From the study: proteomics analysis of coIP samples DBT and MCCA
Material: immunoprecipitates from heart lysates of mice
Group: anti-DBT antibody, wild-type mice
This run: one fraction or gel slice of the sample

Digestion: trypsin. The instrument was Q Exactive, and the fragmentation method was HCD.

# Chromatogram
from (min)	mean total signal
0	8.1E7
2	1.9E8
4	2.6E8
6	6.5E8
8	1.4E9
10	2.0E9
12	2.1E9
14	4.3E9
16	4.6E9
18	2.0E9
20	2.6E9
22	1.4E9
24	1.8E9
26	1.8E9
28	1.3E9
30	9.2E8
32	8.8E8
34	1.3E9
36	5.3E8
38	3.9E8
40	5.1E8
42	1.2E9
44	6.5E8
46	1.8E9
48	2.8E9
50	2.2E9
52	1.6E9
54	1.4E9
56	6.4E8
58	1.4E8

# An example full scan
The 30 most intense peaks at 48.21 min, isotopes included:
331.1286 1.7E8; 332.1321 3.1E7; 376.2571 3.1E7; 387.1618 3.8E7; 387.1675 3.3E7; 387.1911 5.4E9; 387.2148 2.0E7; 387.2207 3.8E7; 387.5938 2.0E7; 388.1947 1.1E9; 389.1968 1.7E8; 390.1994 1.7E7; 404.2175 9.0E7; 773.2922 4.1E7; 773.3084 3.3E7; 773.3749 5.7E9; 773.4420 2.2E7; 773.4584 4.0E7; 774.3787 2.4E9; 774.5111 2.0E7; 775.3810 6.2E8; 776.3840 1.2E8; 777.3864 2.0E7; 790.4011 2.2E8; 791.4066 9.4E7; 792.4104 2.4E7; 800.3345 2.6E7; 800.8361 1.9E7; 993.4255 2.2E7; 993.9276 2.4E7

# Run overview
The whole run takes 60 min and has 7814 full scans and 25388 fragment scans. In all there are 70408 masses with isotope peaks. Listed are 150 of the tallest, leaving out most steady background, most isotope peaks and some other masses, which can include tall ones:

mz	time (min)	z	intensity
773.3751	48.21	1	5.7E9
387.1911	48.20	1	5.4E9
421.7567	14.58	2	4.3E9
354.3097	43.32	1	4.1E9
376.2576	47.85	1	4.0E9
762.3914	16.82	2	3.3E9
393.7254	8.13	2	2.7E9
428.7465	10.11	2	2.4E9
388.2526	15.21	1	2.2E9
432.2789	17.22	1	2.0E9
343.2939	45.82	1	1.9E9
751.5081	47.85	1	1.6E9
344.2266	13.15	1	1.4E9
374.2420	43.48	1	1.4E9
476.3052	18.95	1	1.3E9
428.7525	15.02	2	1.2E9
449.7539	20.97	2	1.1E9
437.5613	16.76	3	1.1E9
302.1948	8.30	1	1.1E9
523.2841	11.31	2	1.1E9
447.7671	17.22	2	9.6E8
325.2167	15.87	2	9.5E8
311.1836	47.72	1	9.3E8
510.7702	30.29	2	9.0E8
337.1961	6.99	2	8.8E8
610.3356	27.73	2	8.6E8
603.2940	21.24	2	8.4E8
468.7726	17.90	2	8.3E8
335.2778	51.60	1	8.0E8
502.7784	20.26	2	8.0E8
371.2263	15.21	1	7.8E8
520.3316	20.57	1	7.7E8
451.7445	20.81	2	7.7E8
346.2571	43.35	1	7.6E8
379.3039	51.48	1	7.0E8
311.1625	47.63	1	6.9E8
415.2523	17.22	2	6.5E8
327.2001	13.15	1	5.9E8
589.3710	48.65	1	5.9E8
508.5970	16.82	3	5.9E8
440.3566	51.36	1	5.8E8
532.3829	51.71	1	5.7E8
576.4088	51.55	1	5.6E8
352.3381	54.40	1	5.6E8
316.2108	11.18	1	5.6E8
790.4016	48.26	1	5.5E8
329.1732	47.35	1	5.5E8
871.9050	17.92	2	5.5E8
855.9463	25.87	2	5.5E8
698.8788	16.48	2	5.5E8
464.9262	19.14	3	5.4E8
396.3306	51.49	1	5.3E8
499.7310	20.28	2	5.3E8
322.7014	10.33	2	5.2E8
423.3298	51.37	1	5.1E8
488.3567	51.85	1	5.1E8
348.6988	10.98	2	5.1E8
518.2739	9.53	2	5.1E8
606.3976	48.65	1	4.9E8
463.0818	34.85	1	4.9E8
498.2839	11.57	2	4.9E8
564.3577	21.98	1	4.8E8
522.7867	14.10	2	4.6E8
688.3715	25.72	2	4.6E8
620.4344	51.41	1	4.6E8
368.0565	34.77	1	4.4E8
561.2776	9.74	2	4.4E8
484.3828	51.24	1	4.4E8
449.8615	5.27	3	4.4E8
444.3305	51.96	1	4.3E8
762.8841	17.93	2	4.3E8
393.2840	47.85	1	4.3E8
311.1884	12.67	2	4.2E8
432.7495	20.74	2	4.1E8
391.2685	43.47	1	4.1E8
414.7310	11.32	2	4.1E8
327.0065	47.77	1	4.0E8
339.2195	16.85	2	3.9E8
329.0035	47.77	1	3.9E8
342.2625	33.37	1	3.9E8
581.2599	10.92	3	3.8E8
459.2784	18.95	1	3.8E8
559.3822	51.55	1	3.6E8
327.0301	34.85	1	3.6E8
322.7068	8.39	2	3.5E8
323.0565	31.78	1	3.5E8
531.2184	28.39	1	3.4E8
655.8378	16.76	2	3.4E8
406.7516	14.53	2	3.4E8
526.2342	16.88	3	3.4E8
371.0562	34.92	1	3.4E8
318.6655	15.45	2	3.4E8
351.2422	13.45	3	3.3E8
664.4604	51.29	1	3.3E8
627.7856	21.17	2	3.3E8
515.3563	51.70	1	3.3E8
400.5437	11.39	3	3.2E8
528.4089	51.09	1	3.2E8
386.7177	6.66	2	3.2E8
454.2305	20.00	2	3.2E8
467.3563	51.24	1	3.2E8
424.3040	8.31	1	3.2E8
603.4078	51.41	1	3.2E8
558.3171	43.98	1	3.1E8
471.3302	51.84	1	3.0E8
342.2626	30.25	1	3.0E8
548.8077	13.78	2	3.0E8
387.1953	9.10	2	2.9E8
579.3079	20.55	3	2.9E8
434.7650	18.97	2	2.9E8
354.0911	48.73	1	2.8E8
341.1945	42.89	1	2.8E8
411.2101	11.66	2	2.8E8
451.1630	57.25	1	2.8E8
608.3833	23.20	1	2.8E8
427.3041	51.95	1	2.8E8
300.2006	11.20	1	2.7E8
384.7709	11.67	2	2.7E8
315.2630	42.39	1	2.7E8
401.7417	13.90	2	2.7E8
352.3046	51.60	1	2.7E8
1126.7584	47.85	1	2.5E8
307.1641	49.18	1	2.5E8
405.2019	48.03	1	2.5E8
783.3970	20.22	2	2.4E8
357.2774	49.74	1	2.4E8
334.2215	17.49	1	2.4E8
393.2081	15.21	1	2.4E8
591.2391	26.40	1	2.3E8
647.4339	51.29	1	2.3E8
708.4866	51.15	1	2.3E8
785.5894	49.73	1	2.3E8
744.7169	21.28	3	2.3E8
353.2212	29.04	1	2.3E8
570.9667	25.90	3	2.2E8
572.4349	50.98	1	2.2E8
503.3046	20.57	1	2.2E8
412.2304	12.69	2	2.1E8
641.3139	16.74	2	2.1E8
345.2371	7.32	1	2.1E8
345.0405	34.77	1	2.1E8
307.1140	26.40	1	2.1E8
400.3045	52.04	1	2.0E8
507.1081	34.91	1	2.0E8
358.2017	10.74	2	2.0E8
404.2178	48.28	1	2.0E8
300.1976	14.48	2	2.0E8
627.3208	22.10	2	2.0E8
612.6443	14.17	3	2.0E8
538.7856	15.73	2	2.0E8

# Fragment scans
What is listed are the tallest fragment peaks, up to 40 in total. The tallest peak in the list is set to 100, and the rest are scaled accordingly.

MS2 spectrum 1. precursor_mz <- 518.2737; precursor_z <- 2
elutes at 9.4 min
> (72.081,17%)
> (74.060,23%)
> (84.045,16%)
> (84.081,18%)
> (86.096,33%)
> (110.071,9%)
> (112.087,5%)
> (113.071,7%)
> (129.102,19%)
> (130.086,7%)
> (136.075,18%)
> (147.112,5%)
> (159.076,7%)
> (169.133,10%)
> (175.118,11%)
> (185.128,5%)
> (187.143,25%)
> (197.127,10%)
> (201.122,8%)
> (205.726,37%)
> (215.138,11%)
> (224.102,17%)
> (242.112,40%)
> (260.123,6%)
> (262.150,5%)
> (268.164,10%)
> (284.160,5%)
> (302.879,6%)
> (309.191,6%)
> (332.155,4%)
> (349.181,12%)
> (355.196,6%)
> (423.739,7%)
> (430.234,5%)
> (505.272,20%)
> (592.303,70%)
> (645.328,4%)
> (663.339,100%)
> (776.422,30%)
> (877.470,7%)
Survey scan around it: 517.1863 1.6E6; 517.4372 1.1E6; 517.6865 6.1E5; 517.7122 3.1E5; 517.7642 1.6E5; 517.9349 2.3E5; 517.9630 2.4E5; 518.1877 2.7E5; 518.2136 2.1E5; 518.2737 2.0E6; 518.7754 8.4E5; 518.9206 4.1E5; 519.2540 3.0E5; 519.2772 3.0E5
Suggested sequence: ASTLASGVSSR
Match confidence: 99%
Explained peaks: {"y7": 663.34, "y6": 592.30, "b3-18": 242.11, "imm L/I": 86.10, "y8": 776.42, "int(TL-28)": 187.14, "imm T": 74.06, "y5": 505.27, "imm V": 72.08, "y3": 349.18, "int(TL)": 215.14, "y1": 175.12, "int(TL-18)": 197.13, "y9": 877.47, "b2": 159.08, "b3": 260.12, "b4-18": 355.20, "y2": 262.15, "int(LA)": 185.13, "imm R-17": 112.09, "y7-18": 645.33, "y3-17": 332.16}

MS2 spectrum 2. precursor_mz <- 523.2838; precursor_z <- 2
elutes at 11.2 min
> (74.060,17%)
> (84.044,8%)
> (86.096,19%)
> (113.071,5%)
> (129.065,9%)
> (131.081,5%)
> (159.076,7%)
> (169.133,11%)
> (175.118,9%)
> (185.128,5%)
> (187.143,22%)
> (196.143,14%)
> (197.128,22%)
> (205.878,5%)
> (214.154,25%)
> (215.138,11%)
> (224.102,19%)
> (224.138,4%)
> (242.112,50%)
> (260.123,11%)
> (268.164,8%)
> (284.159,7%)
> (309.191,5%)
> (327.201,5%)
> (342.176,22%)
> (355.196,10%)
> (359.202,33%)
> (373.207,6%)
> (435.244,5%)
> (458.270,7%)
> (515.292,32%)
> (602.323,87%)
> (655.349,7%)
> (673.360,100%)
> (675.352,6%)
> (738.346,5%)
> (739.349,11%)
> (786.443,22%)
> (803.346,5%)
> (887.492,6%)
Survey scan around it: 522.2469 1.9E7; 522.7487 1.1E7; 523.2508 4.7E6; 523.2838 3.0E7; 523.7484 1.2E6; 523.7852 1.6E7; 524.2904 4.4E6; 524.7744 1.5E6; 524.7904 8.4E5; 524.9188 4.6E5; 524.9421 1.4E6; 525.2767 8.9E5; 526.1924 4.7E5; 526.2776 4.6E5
Suggested sequence: ASTLASGVPSR
Match confidence: 99%
Explained peaks: {"y7": 673.36, "y6": 602.32, "b3-18": 242.11, "y3": 359.20, "y5": 515.29, "int(TL-28)": 187.14, "y3-17": 342.18, "int(VP)": 197.13, "y8": 786.44, "imm L/I": 86.10, "imm T": 74.06, "int(VP-28)": 169.13, "int(TL)": 215.14, "b3": 260.12, "b4-18": 355.20, "y1": 175.12, "b2": 159.08, "y7-18": 655.35, "y4": 458.27, "int(VPS)": 284.16, "b4": 373.21, "y9": 887.49, "y9-18^2": 435.24, "a2": 131.08, "int(LA)": 185.13}

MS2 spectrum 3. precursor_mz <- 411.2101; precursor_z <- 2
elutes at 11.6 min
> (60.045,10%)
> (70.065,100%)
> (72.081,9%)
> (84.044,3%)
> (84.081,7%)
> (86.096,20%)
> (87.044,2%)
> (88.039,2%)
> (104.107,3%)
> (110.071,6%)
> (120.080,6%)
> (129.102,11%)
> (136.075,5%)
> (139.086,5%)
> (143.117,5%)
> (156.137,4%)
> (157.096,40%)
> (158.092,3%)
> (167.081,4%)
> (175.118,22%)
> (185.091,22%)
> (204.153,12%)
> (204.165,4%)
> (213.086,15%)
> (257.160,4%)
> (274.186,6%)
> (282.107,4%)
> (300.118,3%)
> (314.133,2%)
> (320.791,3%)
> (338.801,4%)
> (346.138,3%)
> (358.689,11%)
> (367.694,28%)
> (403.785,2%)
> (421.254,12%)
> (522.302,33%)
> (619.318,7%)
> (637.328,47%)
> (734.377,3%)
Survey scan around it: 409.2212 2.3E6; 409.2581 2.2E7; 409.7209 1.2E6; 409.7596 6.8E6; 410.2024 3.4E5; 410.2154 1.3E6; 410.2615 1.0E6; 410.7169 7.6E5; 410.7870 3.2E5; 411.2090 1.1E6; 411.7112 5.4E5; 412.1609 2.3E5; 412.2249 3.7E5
Suggested sequence: SPDTFVR
Match confidence: 99%
Explained peaks: {"imm P": 70.07, "y5": 637.33, "a2": 157.10, "y4": 522.30, "y6^2": 367.69, "y1": 175.12, "b2": 185.09, "int(PD)": 213.09, "y3": 421.25, "y6-18^2": 358.69, "a1": 60.05, "imm V": 72.08, "y5-18": 619.32, "imm F": 120.08, "y2": 274.19, "y2-17": 257.16, "b2-18": 167.08, "b3-18": 282.11, "y1-17": 158.09, "y6": 734.38, "b3": 300.12, "int(PDT)": 314.13, "imm D": 88.04}

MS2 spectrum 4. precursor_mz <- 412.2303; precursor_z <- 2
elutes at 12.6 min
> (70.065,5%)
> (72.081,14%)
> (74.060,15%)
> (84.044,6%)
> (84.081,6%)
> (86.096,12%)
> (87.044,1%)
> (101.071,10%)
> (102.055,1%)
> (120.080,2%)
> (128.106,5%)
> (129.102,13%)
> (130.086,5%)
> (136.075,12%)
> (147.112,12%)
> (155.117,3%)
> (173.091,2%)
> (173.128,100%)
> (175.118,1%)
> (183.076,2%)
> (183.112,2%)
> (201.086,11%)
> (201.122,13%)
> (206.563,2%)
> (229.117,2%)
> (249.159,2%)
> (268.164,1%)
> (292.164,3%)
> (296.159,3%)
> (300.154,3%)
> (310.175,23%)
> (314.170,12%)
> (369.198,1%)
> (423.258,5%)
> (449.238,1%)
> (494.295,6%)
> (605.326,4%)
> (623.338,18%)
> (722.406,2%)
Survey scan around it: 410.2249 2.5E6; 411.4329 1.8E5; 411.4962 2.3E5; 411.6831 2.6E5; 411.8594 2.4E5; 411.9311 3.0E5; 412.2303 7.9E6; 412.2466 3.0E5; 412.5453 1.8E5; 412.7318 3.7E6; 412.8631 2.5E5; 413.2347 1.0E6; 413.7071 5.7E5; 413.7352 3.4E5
Suggested sequence: TVEALYK
Match confidence: 99%
Explained peaks: {"a2": 173.13, "y2": 310.18, "y5": 623.34, "a1": 74.06, "imm V": 72.08, "b2": 201.12, "y1-18": 129.10, "imm Y": 136.08, "imm L/I": 86.10, "int(EAL)": 314.17, "y1": 147.11, "int(EA)": 201.09, "y4": 494.30, "imm K-17": 84.08, "imm E-18": 84.04, "y3": 423.26, "y1-17": 130.09, "y5-18": 605.33, "y2-18": 292.16, "int(EAL-18)": 296.16, "int(VEA)": 300.15, "y6": 722.41, "int(EA-18)": 183.08, "int(VE)": 229.12, "int(EA-28)": 173.09, "b2-18": 183.11, "imm E": 102.06}

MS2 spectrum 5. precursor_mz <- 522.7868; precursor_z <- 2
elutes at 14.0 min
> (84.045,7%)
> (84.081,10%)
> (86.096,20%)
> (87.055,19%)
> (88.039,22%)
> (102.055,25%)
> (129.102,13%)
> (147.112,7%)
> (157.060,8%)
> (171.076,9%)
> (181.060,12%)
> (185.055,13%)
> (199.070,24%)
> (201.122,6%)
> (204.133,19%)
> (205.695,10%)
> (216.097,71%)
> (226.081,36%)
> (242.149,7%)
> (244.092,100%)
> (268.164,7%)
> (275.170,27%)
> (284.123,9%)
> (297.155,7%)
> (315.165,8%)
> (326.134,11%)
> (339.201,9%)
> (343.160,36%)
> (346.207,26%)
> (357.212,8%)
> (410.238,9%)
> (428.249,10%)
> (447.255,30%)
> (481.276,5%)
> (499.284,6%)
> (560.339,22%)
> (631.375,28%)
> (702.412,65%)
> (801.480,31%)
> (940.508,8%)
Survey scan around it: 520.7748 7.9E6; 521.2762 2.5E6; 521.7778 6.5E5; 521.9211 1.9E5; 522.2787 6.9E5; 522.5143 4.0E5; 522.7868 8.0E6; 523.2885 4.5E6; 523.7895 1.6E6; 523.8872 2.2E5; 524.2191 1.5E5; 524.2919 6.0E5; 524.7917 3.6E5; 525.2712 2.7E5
Suggested sequence: NEVAALTAAGK
Match confidence: 99%
Explained peaks: {"b2": 244.09, "a2": 216.10, "y8": 702.41, "b2-18": 226.08, "b3": 343.16, "y9": 801.48, "y5": 447.26, "y7": 631.38, "y3": 275.17, "y4": 346.21, "imm E": 102.06, "y6": 560.34, "imm L/I": 86.10, "y2": 204.13, "a1": 87.06, "y1-18": 129.10, "b3-17": 326.13, "imm K-17": 84.08, "int(AALT)": 357.21, "a3": 315.17, "y1": 147.11, "int(VAA)": 242.15, "imm E-18": 84.05}

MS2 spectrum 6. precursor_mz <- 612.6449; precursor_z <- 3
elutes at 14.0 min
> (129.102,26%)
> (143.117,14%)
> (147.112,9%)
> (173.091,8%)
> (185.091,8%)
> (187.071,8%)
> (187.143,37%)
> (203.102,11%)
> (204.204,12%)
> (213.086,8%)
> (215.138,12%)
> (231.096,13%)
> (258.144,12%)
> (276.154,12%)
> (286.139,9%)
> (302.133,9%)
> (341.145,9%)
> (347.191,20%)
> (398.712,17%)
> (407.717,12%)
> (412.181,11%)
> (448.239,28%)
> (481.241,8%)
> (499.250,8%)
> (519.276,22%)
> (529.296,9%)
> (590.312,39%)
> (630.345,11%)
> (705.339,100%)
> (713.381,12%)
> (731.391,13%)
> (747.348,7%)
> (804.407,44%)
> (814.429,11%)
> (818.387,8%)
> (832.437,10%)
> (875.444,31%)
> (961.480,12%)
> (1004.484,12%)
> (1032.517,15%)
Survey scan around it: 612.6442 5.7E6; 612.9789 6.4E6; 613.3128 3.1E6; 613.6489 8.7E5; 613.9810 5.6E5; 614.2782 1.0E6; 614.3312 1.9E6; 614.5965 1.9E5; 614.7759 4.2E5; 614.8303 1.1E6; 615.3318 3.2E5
Suggested sequence: TLKGETTTEAVDAATAEK
Match confidence: 99%
Explained peaks: {"y7": 705.34, "y8": 804.41, "y6": 590.31, "a2": 187.14, "y9": 875.44, "y4": 448.24, "y1-18": 129.10, "y5": 519.28, "y3": 347.19, "b10": 1032.52, "int(ET)": 231.10, "b7": 731.39, "y2": 276.15, "b8-18^2": 407.72, "b9": 961.48, "y2-18": 258.14, "b7-18": 713.38, "y10": 1004.48, "b2": 215.14, "b8-18": 814.43, "int(TT)": 203.10, "b6": 630.35, "b8": 832.44, "y1": 147.11, "int(TEA)": 302.13, "b5": 529.30, "int(AVD)": 286.14, "b9^2": 481.24, "int(TT-18)": 185.09, "int(AT)": 173.09, "int(ET-18)": 213.09, "int(GE)": 187.07, "y15^2": 747.35}

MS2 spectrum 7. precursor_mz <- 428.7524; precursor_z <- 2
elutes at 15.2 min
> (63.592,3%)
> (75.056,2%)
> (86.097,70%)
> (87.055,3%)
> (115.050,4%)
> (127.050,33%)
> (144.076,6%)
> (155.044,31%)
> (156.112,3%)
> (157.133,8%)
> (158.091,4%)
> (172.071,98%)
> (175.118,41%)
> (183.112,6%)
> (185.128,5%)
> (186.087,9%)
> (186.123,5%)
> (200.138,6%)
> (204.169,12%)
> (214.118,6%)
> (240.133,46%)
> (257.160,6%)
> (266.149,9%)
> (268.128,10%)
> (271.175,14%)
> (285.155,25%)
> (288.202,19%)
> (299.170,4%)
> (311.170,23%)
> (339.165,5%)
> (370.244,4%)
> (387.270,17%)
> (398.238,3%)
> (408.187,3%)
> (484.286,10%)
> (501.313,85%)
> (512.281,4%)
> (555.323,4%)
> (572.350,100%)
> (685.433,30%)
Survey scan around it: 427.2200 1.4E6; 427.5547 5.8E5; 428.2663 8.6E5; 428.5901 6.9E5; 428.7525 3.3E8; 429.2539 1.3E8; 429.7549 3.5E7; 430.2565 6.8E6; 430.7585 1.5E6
Suggested sequence: GNLANVIR
Match confidence: 99%
Explained peaks: {"y5": 572.35, "b2": 172.07, "y4": 501.31, "imm L/I": 86.10, "y1": 175.12, "b2-17": 155.04, "y6": 685.43, "b3": 285.16, "y2": 288.20, "y3": 387.27, "y2-17": 271.18, "b3-17": 268.13, "y4-17": 484.29, "int(AN)": 186.09, "int(LA-28)": 157.13, "int(NV)": 214.12, "a3": 257.16, "a2": 144.08, "int(LA)": 185.13, "b4-17": 339.17, "int(NV-28)": 186.12, "y1-17": 158.09, "y3-17": 370.24, "y5-17": 555.32, "int(NLA)": 299.17, "int(LANV)": 398.24, "imm N": 87.06}

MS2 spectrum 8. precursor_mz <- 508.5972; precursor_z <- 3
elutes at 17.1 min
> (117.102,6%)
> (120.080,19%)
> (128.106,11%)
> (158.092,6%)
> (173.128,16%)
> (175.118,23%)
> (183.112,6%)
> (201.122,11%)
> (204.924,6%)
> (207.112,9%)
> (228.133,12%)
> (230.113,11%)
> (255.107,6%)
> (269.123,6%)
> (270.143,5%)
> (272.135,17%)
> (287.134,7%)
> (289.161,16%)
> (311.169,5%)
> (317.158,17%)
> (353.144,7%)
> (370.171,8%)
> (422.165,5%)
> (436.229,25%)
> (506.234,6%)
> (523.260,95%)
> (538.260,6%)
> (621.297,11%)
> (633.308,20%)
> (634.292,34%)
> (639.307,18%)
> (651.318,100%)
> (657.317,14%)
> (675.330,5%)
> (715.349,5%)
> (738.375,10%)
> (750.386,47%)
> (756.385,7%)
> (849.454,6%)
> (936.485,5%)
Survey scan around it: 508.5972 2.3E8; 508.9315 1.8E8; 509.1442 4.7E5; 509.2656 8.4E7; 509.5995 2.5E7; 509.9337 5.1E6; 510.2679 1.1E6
Suggested sequence: VTQGTTSVVQSFNR
Match confidence: 99%
Explained peaks: {"y5": 651.32, "y4": 523.26, "y6": 750.39, "y5-17": 634.29, "y3": 436.23, "y1": 175.12, "y5-18": 633.31, "imm F": 120.08, "y5-18^2": 317.16, "y2-17": 272.14, "a2": 173.13, "y2": 289.16, "b7-18": 657.32, "int(VQ)": 228.13, "b2": 201.12, "int(TQ)": 230.11, "int(TQG)": 287.13, "b8-18": 756.39, "y1-17": 158.09, "int(TQG-18)": 269.12, "b2-18": 183.11, "y4-17": 506.23, "y7": 849.45, "y8": 936.49, "b7": 675.33, "b3-18": 311.17}

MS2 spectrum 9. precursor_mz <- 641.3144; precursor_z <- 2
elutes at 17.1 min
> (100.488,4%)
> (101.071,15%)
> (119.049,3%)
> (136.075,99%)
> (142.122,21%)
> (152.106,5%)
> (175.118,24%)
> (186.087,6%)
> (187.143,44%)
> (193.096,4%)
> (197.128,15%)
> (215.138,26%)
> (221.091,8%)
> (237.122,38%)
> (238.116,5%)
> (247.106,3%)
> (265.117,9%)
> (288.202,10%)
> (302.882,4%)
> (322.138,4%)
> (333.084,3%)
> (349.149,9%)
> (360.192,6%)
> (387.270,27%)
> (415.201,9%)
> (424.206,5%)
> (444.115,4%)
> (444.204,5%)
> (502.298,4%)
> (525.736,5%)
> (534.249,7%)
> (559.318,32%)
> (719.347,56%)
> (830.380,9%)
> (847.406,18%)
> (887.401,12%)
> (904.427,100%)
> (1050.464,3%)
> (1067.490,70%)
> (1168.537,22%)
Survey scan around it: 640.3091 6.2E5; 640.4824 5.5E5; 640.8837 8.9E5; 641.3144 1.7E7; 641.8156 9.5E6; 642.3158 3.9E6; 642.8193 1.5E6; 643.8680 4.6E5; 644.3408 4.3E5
Suggested sequence: ITYGQC[+57.0215]GDVLR
Match confidence: 99%
Explained peaks: {"y8": 904.43, "imm Y": 136.08, "y9": 1067.49, "y6": 719.35, "a2": 187.14, "int(TY-28)": 237.12, "y5": 559.32, "y3": 387.27, "b2": 215.14, "y1": 175.12, "y10": 1168.54, "y7": 847.41, "imm Q": 101.07, "b2-18": 197.13, "y8-17": 887.40, "y2": 288.20, "int(YGQ)": 349.15, "y7-17": 830.38, "int(TY)": 265.12, "y7-18^2": 415.20, "int(YG)": 221.09, "y9^2": 534.25, "b3-18": 360.19, "int(GQ)": 186.09, "y8-17^2": 444.20, "y9-17^2": 525.74, "y7^2": 424.21, "int(YG-28)": 193.10, "y4": 502.30, "int(TYG)": 322.14, "int(C[+57.0215]GD)": 333.08, "y9-17": 1050.46, "int(TY-18)": 247.11}

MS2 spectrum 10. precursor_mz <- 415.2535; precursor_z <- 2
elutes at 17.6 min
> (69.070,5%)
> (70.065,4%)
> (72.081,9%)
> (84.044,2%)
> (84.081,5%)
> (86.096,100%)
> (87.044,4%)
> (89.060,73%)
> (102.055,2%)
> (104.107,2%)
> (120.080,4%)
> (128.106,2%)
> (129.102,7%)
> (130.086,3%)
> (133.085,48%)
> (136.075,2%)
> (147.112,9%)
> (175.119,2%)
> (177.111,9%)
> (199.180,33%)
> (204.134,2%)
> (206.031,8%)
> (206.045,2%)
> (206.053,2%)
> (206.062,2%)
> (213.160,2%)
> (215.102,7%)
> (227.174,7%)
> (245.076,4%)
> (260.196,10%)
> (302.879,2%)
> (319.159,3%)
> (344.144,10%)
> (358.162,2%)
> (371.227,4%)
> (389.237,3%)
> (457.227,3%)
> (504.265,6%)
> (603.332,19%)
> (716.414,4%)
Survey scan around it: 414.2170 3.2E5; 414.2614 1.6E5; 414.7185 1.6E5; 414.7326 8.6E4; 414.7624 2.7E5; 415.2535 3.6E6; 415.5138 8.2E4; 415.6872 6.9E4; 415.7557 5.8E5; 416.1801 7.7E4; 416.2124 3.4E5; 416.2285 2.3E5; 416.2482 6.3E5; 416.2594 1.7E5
Suggested sequence: IIVDELK
Match confidence: 99%
Explained peaks: {"imm L/I": 86.10, "a2": 199.18, "y5": 603.33, "y2": 260.20, "int(VDE)": 344.14, "imm V": 72.08, "y1": 147.11, "b2": 227.17, "int(VD)": 215.10, "y1-18": 129.10, "y4": 504.27, "imm K-17": 84.08, "y6": 716.41, "int(DE)": 245.08, "y3-18": 371.23, "y1-17": 130.09, "y3": 389.24, "int(IVDE)": 457.23, "imm E": 102.06, "imm E-18": 84.04, "int(DEL)": 358.16, "int(IV)": 213.16}

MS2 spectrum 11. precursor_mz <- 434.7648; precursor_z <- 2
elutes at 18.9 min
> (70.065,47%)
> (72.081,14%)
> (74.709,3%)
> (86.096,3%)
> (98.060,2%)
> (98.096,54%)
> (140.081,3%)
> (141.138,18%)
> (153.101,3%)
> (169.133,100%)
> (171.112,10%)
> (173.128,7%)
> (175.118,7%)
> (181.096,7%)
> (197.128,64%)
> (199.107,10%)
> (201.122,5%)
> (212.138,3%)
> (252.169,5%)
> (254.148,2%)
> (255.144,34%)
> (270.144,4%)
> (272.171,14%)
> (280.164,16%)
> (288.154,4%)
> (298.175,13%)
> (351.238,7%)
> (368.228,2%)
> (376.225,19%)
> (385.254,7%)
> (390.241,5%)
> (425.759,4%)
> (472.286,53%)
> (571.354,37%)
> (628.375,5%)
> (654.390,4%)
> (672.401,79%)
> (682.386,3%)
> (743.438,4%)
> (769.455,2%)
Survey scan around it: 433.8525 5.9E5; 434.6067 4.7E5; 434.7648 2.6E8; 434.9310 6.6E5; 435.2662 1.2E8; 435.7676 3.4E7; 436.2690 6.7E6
Suggested sequence: [+26.0157]-VATVSLPR
Match confidence: 85%
Explained peaks: {"a2": 169.13, "y6": 672.40, "b2": 197.13, "a1": 98.10, "y4": 472.29, "imm P": 70.07, "y5": 571.35, "y2-17": 255.14, "b3-18": 280.16, "y2": 272.17, "imm V": 72.08, "b3": 298.18, "int(TV-28)": 173.13, "y1": 175.12, "y3": 385.25, "int(TV)": 201.12, "int(TVS)": 288.15, "y7": 743.44, "y6-18": 654.39, "precursor-18^2": 425.76, "int(TVS-18)": 270.14, "imm L/I": 86.10, "y3-17": 368.23}

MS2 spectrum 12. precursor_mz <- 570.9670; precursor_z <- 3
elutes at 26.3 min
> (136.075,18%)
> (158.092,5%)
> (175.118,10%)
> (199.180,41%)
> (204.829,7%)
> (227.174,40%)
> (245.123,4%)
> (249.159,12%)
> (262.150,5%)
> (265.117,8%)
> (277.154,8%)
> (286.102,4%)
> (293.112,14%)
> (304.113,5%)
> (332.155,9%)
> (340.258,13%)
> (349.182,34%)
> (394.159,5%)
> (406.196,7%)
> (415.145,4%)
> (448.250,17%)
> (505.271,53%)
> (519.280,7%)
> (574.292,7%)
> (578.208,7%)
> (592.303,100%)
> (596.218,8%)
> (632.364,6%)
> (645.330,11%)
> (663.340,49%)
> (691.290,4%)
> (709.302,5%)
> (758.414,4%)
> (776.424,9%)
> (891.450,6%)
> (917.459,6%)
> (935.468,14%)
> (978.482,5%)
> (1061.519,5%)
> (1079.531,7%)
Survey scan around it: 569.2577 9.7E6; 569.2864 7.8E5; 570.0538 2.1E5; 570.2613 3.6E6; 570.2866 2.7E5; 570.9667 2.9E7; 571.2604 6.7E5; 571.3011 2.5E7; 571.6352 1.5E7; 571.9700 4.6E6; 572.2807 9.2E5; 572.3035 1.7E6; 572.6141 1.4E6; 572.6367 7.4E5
Suggested sequence: LLIYSTSNLNSGVSSR
Match confidence: 75%
Explained peaks: {"y6": 592.30, "y5": 505.27, "a2": 199.18, "b2": 227.17, "y3": 349.18, "imm Y": 136.08, "y4": 448.25, "b3": 340.26, "int(IY-28)": 249.16, "y1": 175.12, "y3-17": 332.16, "int(IY)": 277.15, "y6-18": 574.29, "y1-17": 158.09, "y2": 262.15, "y2-17": 245.12}

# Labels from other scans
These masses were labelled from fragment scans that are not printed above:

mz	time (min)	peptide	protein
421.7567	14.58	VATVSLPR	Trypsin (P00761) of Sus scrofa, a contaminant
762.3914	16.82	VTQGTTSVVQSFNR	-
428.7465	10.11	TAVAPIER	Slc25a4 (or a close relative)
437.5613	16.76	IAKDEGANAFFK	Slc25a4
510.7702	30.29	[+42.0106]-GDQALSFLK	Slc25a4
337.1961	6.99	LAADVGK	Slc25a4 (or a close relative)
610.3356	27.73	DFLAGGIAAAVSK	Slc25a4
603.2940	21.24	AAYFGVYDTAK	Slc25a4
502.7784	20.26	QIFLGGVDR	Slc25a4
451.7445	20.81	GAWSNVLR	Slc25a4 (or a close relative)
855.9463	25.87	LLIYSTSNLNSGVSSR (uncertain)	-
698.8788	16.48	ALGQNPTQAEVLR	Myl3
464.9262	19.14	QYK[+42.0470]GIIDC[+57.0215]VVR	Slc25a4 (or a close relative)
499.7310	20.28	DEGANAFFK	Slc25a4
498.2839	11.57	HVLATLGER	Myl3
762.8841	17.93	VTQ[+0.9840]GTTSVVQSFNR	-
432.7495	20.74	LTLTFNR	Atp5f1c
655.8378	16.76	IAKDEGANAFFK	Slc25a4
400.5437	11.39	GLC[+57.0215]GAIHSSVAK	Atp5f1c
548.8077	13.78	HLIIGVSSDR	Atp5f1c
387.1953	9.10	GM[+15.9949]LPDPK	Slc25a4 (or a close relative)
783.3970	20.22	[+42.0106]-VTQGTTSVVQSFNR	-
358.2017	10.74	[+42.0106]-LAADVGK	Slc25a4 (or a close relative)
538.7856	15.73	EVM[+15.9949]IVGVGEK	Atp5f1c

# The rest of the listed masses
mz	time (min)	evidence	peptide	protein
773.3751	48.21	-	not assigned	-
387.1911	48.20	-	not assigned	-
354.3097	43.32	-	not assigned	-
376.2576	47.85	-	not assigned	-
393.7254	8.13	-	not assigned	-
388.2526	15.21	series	probably a PEG-type polymer or detergent, one of a series 44.026 Da apart in neutral mass	-
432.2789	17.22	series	probably a PEG-type polymer or detergent, one of a series 44.026 Da apart in neutral mass	-
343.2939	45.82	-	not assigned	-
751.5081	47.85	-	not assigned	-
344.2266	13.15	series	probably a PEG-type polymer or detergent, one of a series 44.026 Da apart in neutral mass	-
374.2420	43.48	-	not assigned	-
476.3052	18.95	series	probably a PEG-type polymer or detergent, one of a series 44.026 Da apart in neutral mass	-
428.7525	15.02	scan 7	GNLANVIR	Slc25a4 (or a close relative)
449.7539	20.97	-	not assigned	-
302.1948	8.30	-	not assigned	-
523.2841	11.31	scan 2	ASTLASGVPSR	-
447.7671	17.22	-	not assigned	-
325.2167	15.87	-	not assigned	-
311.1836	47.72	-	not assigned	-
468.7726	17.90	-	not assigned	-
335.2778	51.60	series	probably a PEG-type polymer or detergent, one of a series 44.026 Da apart in neutral mass	-
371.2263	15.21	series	probably a PEG-type polymer or detergent, one of a series 44.026 Da apart in neutral mass	-
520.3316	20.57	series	probably a PEG-type polymer or detergent, one of a series 44.026 Da apart in neutral mass	-
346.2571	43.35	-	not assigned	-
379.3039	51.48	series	probably a PEG-type polymer or detergent, one of a series 44.026 Da apart in neutral mass	-
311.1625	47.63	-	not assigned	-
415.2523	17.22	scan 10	IIVDELK	Rack1 (or a close relative)
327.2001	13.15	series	probably a PEG-type polymer or detergent, one of a series 44.026 Da apart in neutral mass	-
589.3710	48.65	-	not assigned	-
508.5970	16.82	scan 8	VTQGTTSVVQSFNR	-
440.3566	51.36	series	probably a PEG-type polymer or detergent, one of a series 44.026 Da apart in neutral mass	-
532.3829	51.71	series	probably a PEG-type polymer or detergent, one of a series 44.026 Da apart in neutral mass	-
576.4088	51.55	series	probably a PEG-type polymer or detergent, one of a series 44.026 Da apart in neutral mass	-
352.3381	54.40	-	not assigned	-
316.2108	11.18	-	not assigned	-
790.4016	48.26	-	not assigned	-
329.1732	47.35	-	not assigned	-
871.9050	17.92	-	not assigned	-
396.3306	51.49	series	probably a PEG-type polymer or detergent, one of a series 44.026 Da apart in neutral mass	-
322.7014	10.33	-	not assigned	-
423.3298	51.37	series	probably a PEG-type polymer or detergent, one of a series 44.026 Da apart in neutral mass	-
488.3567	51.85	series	probably a PEG-type polymer or detergent, one of a series 44.026 Da apart in neutral mass	-
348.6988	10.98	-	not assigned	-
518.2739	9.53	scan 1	ASTLASGVSSR	-
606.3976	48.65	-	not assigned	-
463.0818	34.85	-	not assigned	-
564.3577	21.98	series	probably a PEG-type polymer or detergent, one of a series 44.026 Da apart in neutral mass	-
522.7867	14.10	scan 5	NEVAALTAAGK	Atp5f1c
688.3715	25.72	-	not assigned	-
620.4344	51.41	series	probably a PEG-type polymer or detergent, one of a series 44.026 Da apart in neutral mass	-
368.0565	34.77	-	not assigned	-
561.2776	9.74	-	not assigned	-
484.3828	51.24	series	probably a PEG-type polymer or detergent, one of a series 44.026 Da apart in neutral mass	-
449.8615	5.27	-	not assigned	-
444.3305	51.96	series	probably a PEG-type polymer or detergent, one of a series 44.026 Da apart in neutral mass	-
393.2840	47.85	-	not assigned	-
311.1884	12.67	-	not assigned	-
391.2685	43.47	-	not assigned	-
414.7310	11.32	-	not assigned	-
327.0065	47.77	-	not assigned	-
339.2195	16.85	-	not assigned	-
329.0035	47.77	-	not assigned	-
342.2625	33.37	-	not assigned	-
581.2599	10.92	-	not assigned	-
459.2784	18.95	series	probably a PEG-type polymer or detergent, one of a series 44.026 Da apart in neutral mass	-
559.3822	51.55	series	probably a PEG-type polymer or detergent, one of a series 44.026 Da apart in neutral mass	-
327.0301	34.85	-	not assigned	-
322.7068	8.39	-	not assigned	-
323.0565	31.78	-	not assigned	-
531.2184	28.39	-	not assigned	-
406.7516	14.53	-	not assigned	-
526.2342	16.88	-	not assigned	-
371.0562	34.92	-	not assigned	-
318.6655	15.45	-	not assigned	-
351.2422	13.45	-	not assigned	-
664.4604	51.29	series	probably a PEG-type polymer or detergent, one of a series 44.026 Da apart in neutral mass	-
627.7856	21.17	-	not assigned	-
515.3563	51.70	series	probably a PEG-type polymer or detergent, one of a series 44.026 Da apart in neutral mass	-
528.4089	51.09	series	probably a PEG-type polymer or detergent, one of a series 44.026 Da apart in neutral mass	-
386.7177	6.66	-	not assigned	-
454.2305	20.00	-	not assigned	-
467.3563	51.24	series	probably a PEG-type polymer or detergent, one of a series 44.026 Da apart in neutral mass	-
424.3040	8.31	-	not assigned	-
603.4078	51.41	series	probably a PEG-type polymer or detergent, one of a series 44.026 Da apart in neutral mass	-
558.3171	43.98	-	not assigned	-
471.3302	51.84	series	probably a PEG-type polymer or detergent, one of a series 44.026 Da apart in neutral mass	-
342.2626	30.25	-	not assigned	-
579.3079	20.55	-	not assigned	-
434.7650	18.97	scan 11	[+26.0157]-VATVSLPR	Trypsin (P00761) of Sus scrofa, a contaminant
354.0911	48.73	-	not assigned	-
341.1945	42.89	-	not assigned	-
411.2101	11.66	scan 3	SPDTFVR	Etfa
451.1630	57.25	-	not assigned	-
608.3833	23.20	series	probably a PEG-type polymer or detergent, one of a series 44.026 Da apart in neutral mass	-
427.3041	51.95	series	probably a PEG-type polymer or detergent, one of a series 44.026 Da apart in neutral mass	-
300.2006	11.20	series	probably a PEG-type polymer or detergent, one of a series 44.026 Da apart in neutral mass	-
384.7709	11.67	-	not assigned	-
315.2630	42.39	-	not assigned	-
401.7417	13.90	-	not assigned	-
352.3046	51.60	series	probably a PEG-type polymer or detergent, one of a series 44.026 Da apart in neutral mass	-
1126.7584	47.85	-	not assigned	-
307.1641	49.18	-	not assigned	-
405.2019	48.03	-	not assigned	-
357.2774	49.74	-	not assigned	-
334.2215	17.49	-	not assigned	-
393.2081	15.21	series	probably a PEG-type polymer or detergent, one of a series 44.026 Da apart in neutral mass	-
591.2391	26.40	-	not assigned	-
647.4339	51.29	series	probably a PEG-type polymer or detergent, one of a series 44.026 Da apart in neutral mass	-
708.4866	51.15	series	probably a PEG-type polymer or detergent, one of a series 44.026 Da apart in neutral mass	-
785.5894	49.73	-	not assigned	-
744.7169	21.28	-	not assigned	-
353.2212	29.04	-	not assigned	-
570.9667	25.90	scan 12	LLIYSTSNLNSGVSSR (uncertain)	-
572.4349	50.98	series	probably a PEG-type polymer or detergent, one of a series 44.026 Da apart in neutral mass	-
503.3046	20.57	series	probably a PEG-type polymer or detergent, one of a series 44.026 Da apart in neutral mass	-
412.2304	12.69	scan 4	TVEALYK	Slc25a3
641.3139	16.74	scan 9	ITYGQC[+57.0215]GDVLR	Myl3 (or a close relative)
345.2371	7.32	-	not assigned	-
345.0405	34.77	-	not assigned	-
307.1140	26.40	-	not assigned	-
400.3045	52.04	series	probably a PEG-type polymer or detergent, one of a series 44.026 Da apart in neutral mass	-
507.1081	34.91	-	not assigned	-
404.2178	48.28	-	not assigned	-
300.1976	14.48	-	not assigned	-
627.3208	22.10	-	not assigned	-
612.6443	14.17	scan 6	TLKGETTTEAVDAATAEK	spg of Streptococcus sp., a contaminant

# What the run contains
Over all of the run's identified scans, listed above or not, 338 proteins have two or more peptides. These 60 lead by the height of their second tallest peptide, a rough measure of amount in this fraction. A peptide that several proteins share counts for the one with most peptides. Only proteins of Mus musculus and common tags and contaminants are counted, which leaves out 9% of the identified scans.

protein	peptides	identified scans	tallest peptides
ADP/ATP translocase 1 (Slc25a4, P48962)	44	239	2.4E9 1.6E9 1.2E9
Myosin light chain 3 (Myl3, P09542)	22	87	5.5E8 4.9E8 2.8E8
ATP synthase F(1) complex subunit gamma, mitochondrial (Atp5f1c, Q91VR2)	22	85	4.6E8 4.1E8 3.2E8
Solute carrier family 25 member 3 (Slc25a3, Q8VEM8)	16	54	2.1E8 1.9E8 9.4E7
Albumin (ALB, P02769, Bos taurus), a common contaminant	44	91	1.8E8 1.6E8 1.2E8
Electron transfer flavoprotein subunit alpha, mitochondrial (Etfa, Q99LC5)	20	64	2.8E8 1.5E8 1.4E8
Glyceraldehyde-3-phosphate dehydrogenase (Gapdh, P16858)	22	55	1.4E8 1.4E8 8.2E7
Immunoglobulin G-binding protein G (spg, P06654, Streptococcus sp.), a common contaminant	20	49	2.0E8 1.1E8 5.1E7
Igk protein (Igk, Q58EU8)	29	69	4.3E8 1.0E8 8.0E7
Cytochrome b-c1 complex subunit Rieske, mitochondrial (Uqcrfs1, Q9CR68)	12	36	1.1E8 1.0E8 8.9E7
Keratin, type I cytoskeletal 10 (KRT10, P13645, Homo sapiens), a common contaminant	33	61	1.1E8 9.7E7 7.0E7
ADP/ATP translocase 2 (Slc25a5, P51881)	10	24	1.1E8 9.5E7 9.0E7
Enoyl-CoA delta isomerase 1, mitochondrial (Eci1, P42125)	14	44	1.6E8 8.2E7 8.1E7
Lipoamide acyltransferase component of branched-chain alpha-keto acid dehydrogenase complex, mitochondrial (Dbt, P53395)	24	83	1.1E8 7.3E7 6.9E7
Troponin I, cardiac muscle (Tnni3, P48787)	17	44	1.1E8 7.0E7 6.1E7
3-hydroxyacyl-CoA dehydrogenase type-2 (Hsd17b10, O08756)	15	37	1.7E8 6.3E7 5.1E7
Electron transfer flavoprotein subunit beta (Etfb, Q9DCW4)	17	42	7.7E7 6.2E7 4.8E7
Tropomyosin alpha-1 chain (Tpm1, P58771)	42	87	1.6E8 5.9E7 5.4E7
Keratin, type II cytoskeletal 1 (KRT1, P04264, Homo sapiens), a common contaminant	39	64	6.0E7 5.9E7 5.9E7
Mitochondrial carnitine/acylcarnitine carrier protein (Slc25a20, Q9Z2Z6)	17	27	6.6E7 5.0E7 4.7E7
Mitochondrial 2-oxoglutarate/malate carrier protein (Slc25a11, Q9CR62)	21	54	1.2E8 4.8E7 4.7E7
Glutamine amidotransferase-like class 1 domain-containing protein 3, mitochondrial (Gatd3, Q9D172)	8	10	4.9E7 4.8E7 2.4E7
Succinate--CoA ligase [ADP/GDP-forming] subunit alpha, mitochondrial (Suclg1, Q9WUM5)	12	31	4.9E7 3.8E7 3.4E7
D-beta-hydroxybutyrate dehydrogenase, mitochondrial (Bdh1, Q80XN0)	14	28	4.8E7 3.8E7 3.4E7
L-lactate dehydrogenase B chain (Ldhb, P16125)	12	24	3.6E7 3.2E7 2.4E7
Immunoglobulin kappa variable 6-15 (Igkv6-15, A0A140T8M5)	3	3	3.6E7 3.2E7 3.9E5
Protein NipSnap homolog 2 (Nipsnap2, O55126)	10	22	4.2E7 3.1E7 2.1E7
Malate dehydrogenase, mitochondrial (Mdh2, P08249)	16	32	5.6E7 3.0E7 2.4E7
ATP synthase peripheral stalk subunit b, mitochondrial (Atp5pb, Q9CQQ7)	12	23	8.1E7 2.9E7 2.6E7
Myozenin-2 (Myoz2, Q9JJW5)	13	17	4.0E7 2.5E7 1.8E7
MICOS complex subunit Mic19 (Chchd3, Q9CRB9)	9	13	3.2E7 2.5E7 1.3E7
Immunoglobulin kappa chain variable 6-17 (Igkv6-17, P01633)	3	3	3.2E7 2.5E7 1.6E7
Keratin, type II cytoskeletal 2 epidermal (KRT2, P35908, Homo sapiens), a common contaminant	23	31	3.0E7 2.4E7 1.5E7
Non-selective voltage-gated ion channel VDAC1 (Vdac1, Q60932)	14	18	3.5E7 2.3E7 1.2E7
Triosephosphate isomerase (Tpi1, P17751)	11	14	2.5E7 2.3E7 2.0E7
Non-selective voltage-gated ion channel VDAC2 (Vdac2, Q60930)	10	10	2.4E7 2.3E7 1.8E7
Enoyl-CoA hydratase, mitochondrial (Echs1, Q8BH95)	13	21	3.9E7 2.2E7 1.2E7
Heat shock protein beta-1 (Hspb1, P14602)	15	21	3.4E7 2.1E7 2.1E7
L-lactate dehydrogenase A chain (Ldha, P06151)	13	17	2.2E7 2.1E7 9.6E6
Small ribosomal subunit protein mS34 (Mrps34, Q9JIK9)	11	14	2.8E7 2.1E7 1.7E7
Immunoglobulin kappa variable 6-13 (Igkv6-13, A0A0G2JGY3)	2	2	2.5E7 2.1E7
Four and a half LIM domains protein 2 (Fhl2, O70433)	11	14	2.4E7 1.9E7 6.2E6
GTP-binding nuclear protein Ran (Ran, P62827)	9	12	4.3E7 1.9E7 1.7E7
Keratin, type I cytoskeletal 9 (KRT9, P35527, Homo sapiens), a common contaminant	18	28	4.0E7 1.8E7 1.7E7
Large ribosomal subunit protein eL13 (Rpl13, P47963)	10	15	2.5E7 1.8E7 1.7E7
Complement C1q subcomponent subunit B (C1qb, P14106)	6	7	4.0E7 1.8E7 1.3E7
Succinate dehydrogenase [ubiquinone] iron-sulfur subunit, mitochondrial (Sdhb, Q9CQA3)	13	23	2.3E7 1.7E7 1.6E7
Pyruvate dehydrogenase E1 component subunit beta, mitochondrial (Pdhb, Q9D051)	11	16	2.1E7 1.7E7 1.3E7
Heterogeneous nuclear ribonucleoprotein H3 (Hnrnph3, D3Z3N4)	10	14	2.2E7 1.7E7 1.4E7
Large ribosomal subunit protein eL19 (Rpl19, P84099)	8	10	1.9E7 1.6E7 5.8E6
Small ribosomal subunit protein uS3 (Rps3, P62908)	16	19	1.7E7 1.5E7 8.7E6
Hydroxyacyl-coenzyme A dehydrogenase, mitochondrial (Hadh, Q61425)	11	18	2.1E7 1.4E7 1.1E7
Small ribosomal subunit protein eS4 (Rps4x, P62702)	14	16	2.9E7 1.4E7 1.2E7
Prohibitin-2 (Phb2, O35129)	12	15	1.6E7 1.4E7 1.1E7
ATP synthase F(1) complex subunit alpha, mitochondrial (Atp5f1a, Q03265)	13	13	1.6E7 1.3E7 1.1E7
Small ribosomal subunit protein mS26 (Mrps26, Q80ZS3)	9	11	1.6E7 1.3E7 7.0E6
Anti-human Langerin 2G3 lambda chain (G0YP42)	10	24	5.8E7 1.2E7 8.7E6
Protein-L-isoaspartate(D-aspartate) O-methyltransferase (Pcmt1, P23506)	11	18	1.4E7 1.2E7 1.0E7
Small ribosomal subunit protein uS4 (Rps9, Q6ZWN5)	13	17	1.3E7 1.2E7 9.2E6
Alpha-crystallin B chain (Cryab, P23927)	9	13	1.5E7 1.2E7 1.1E7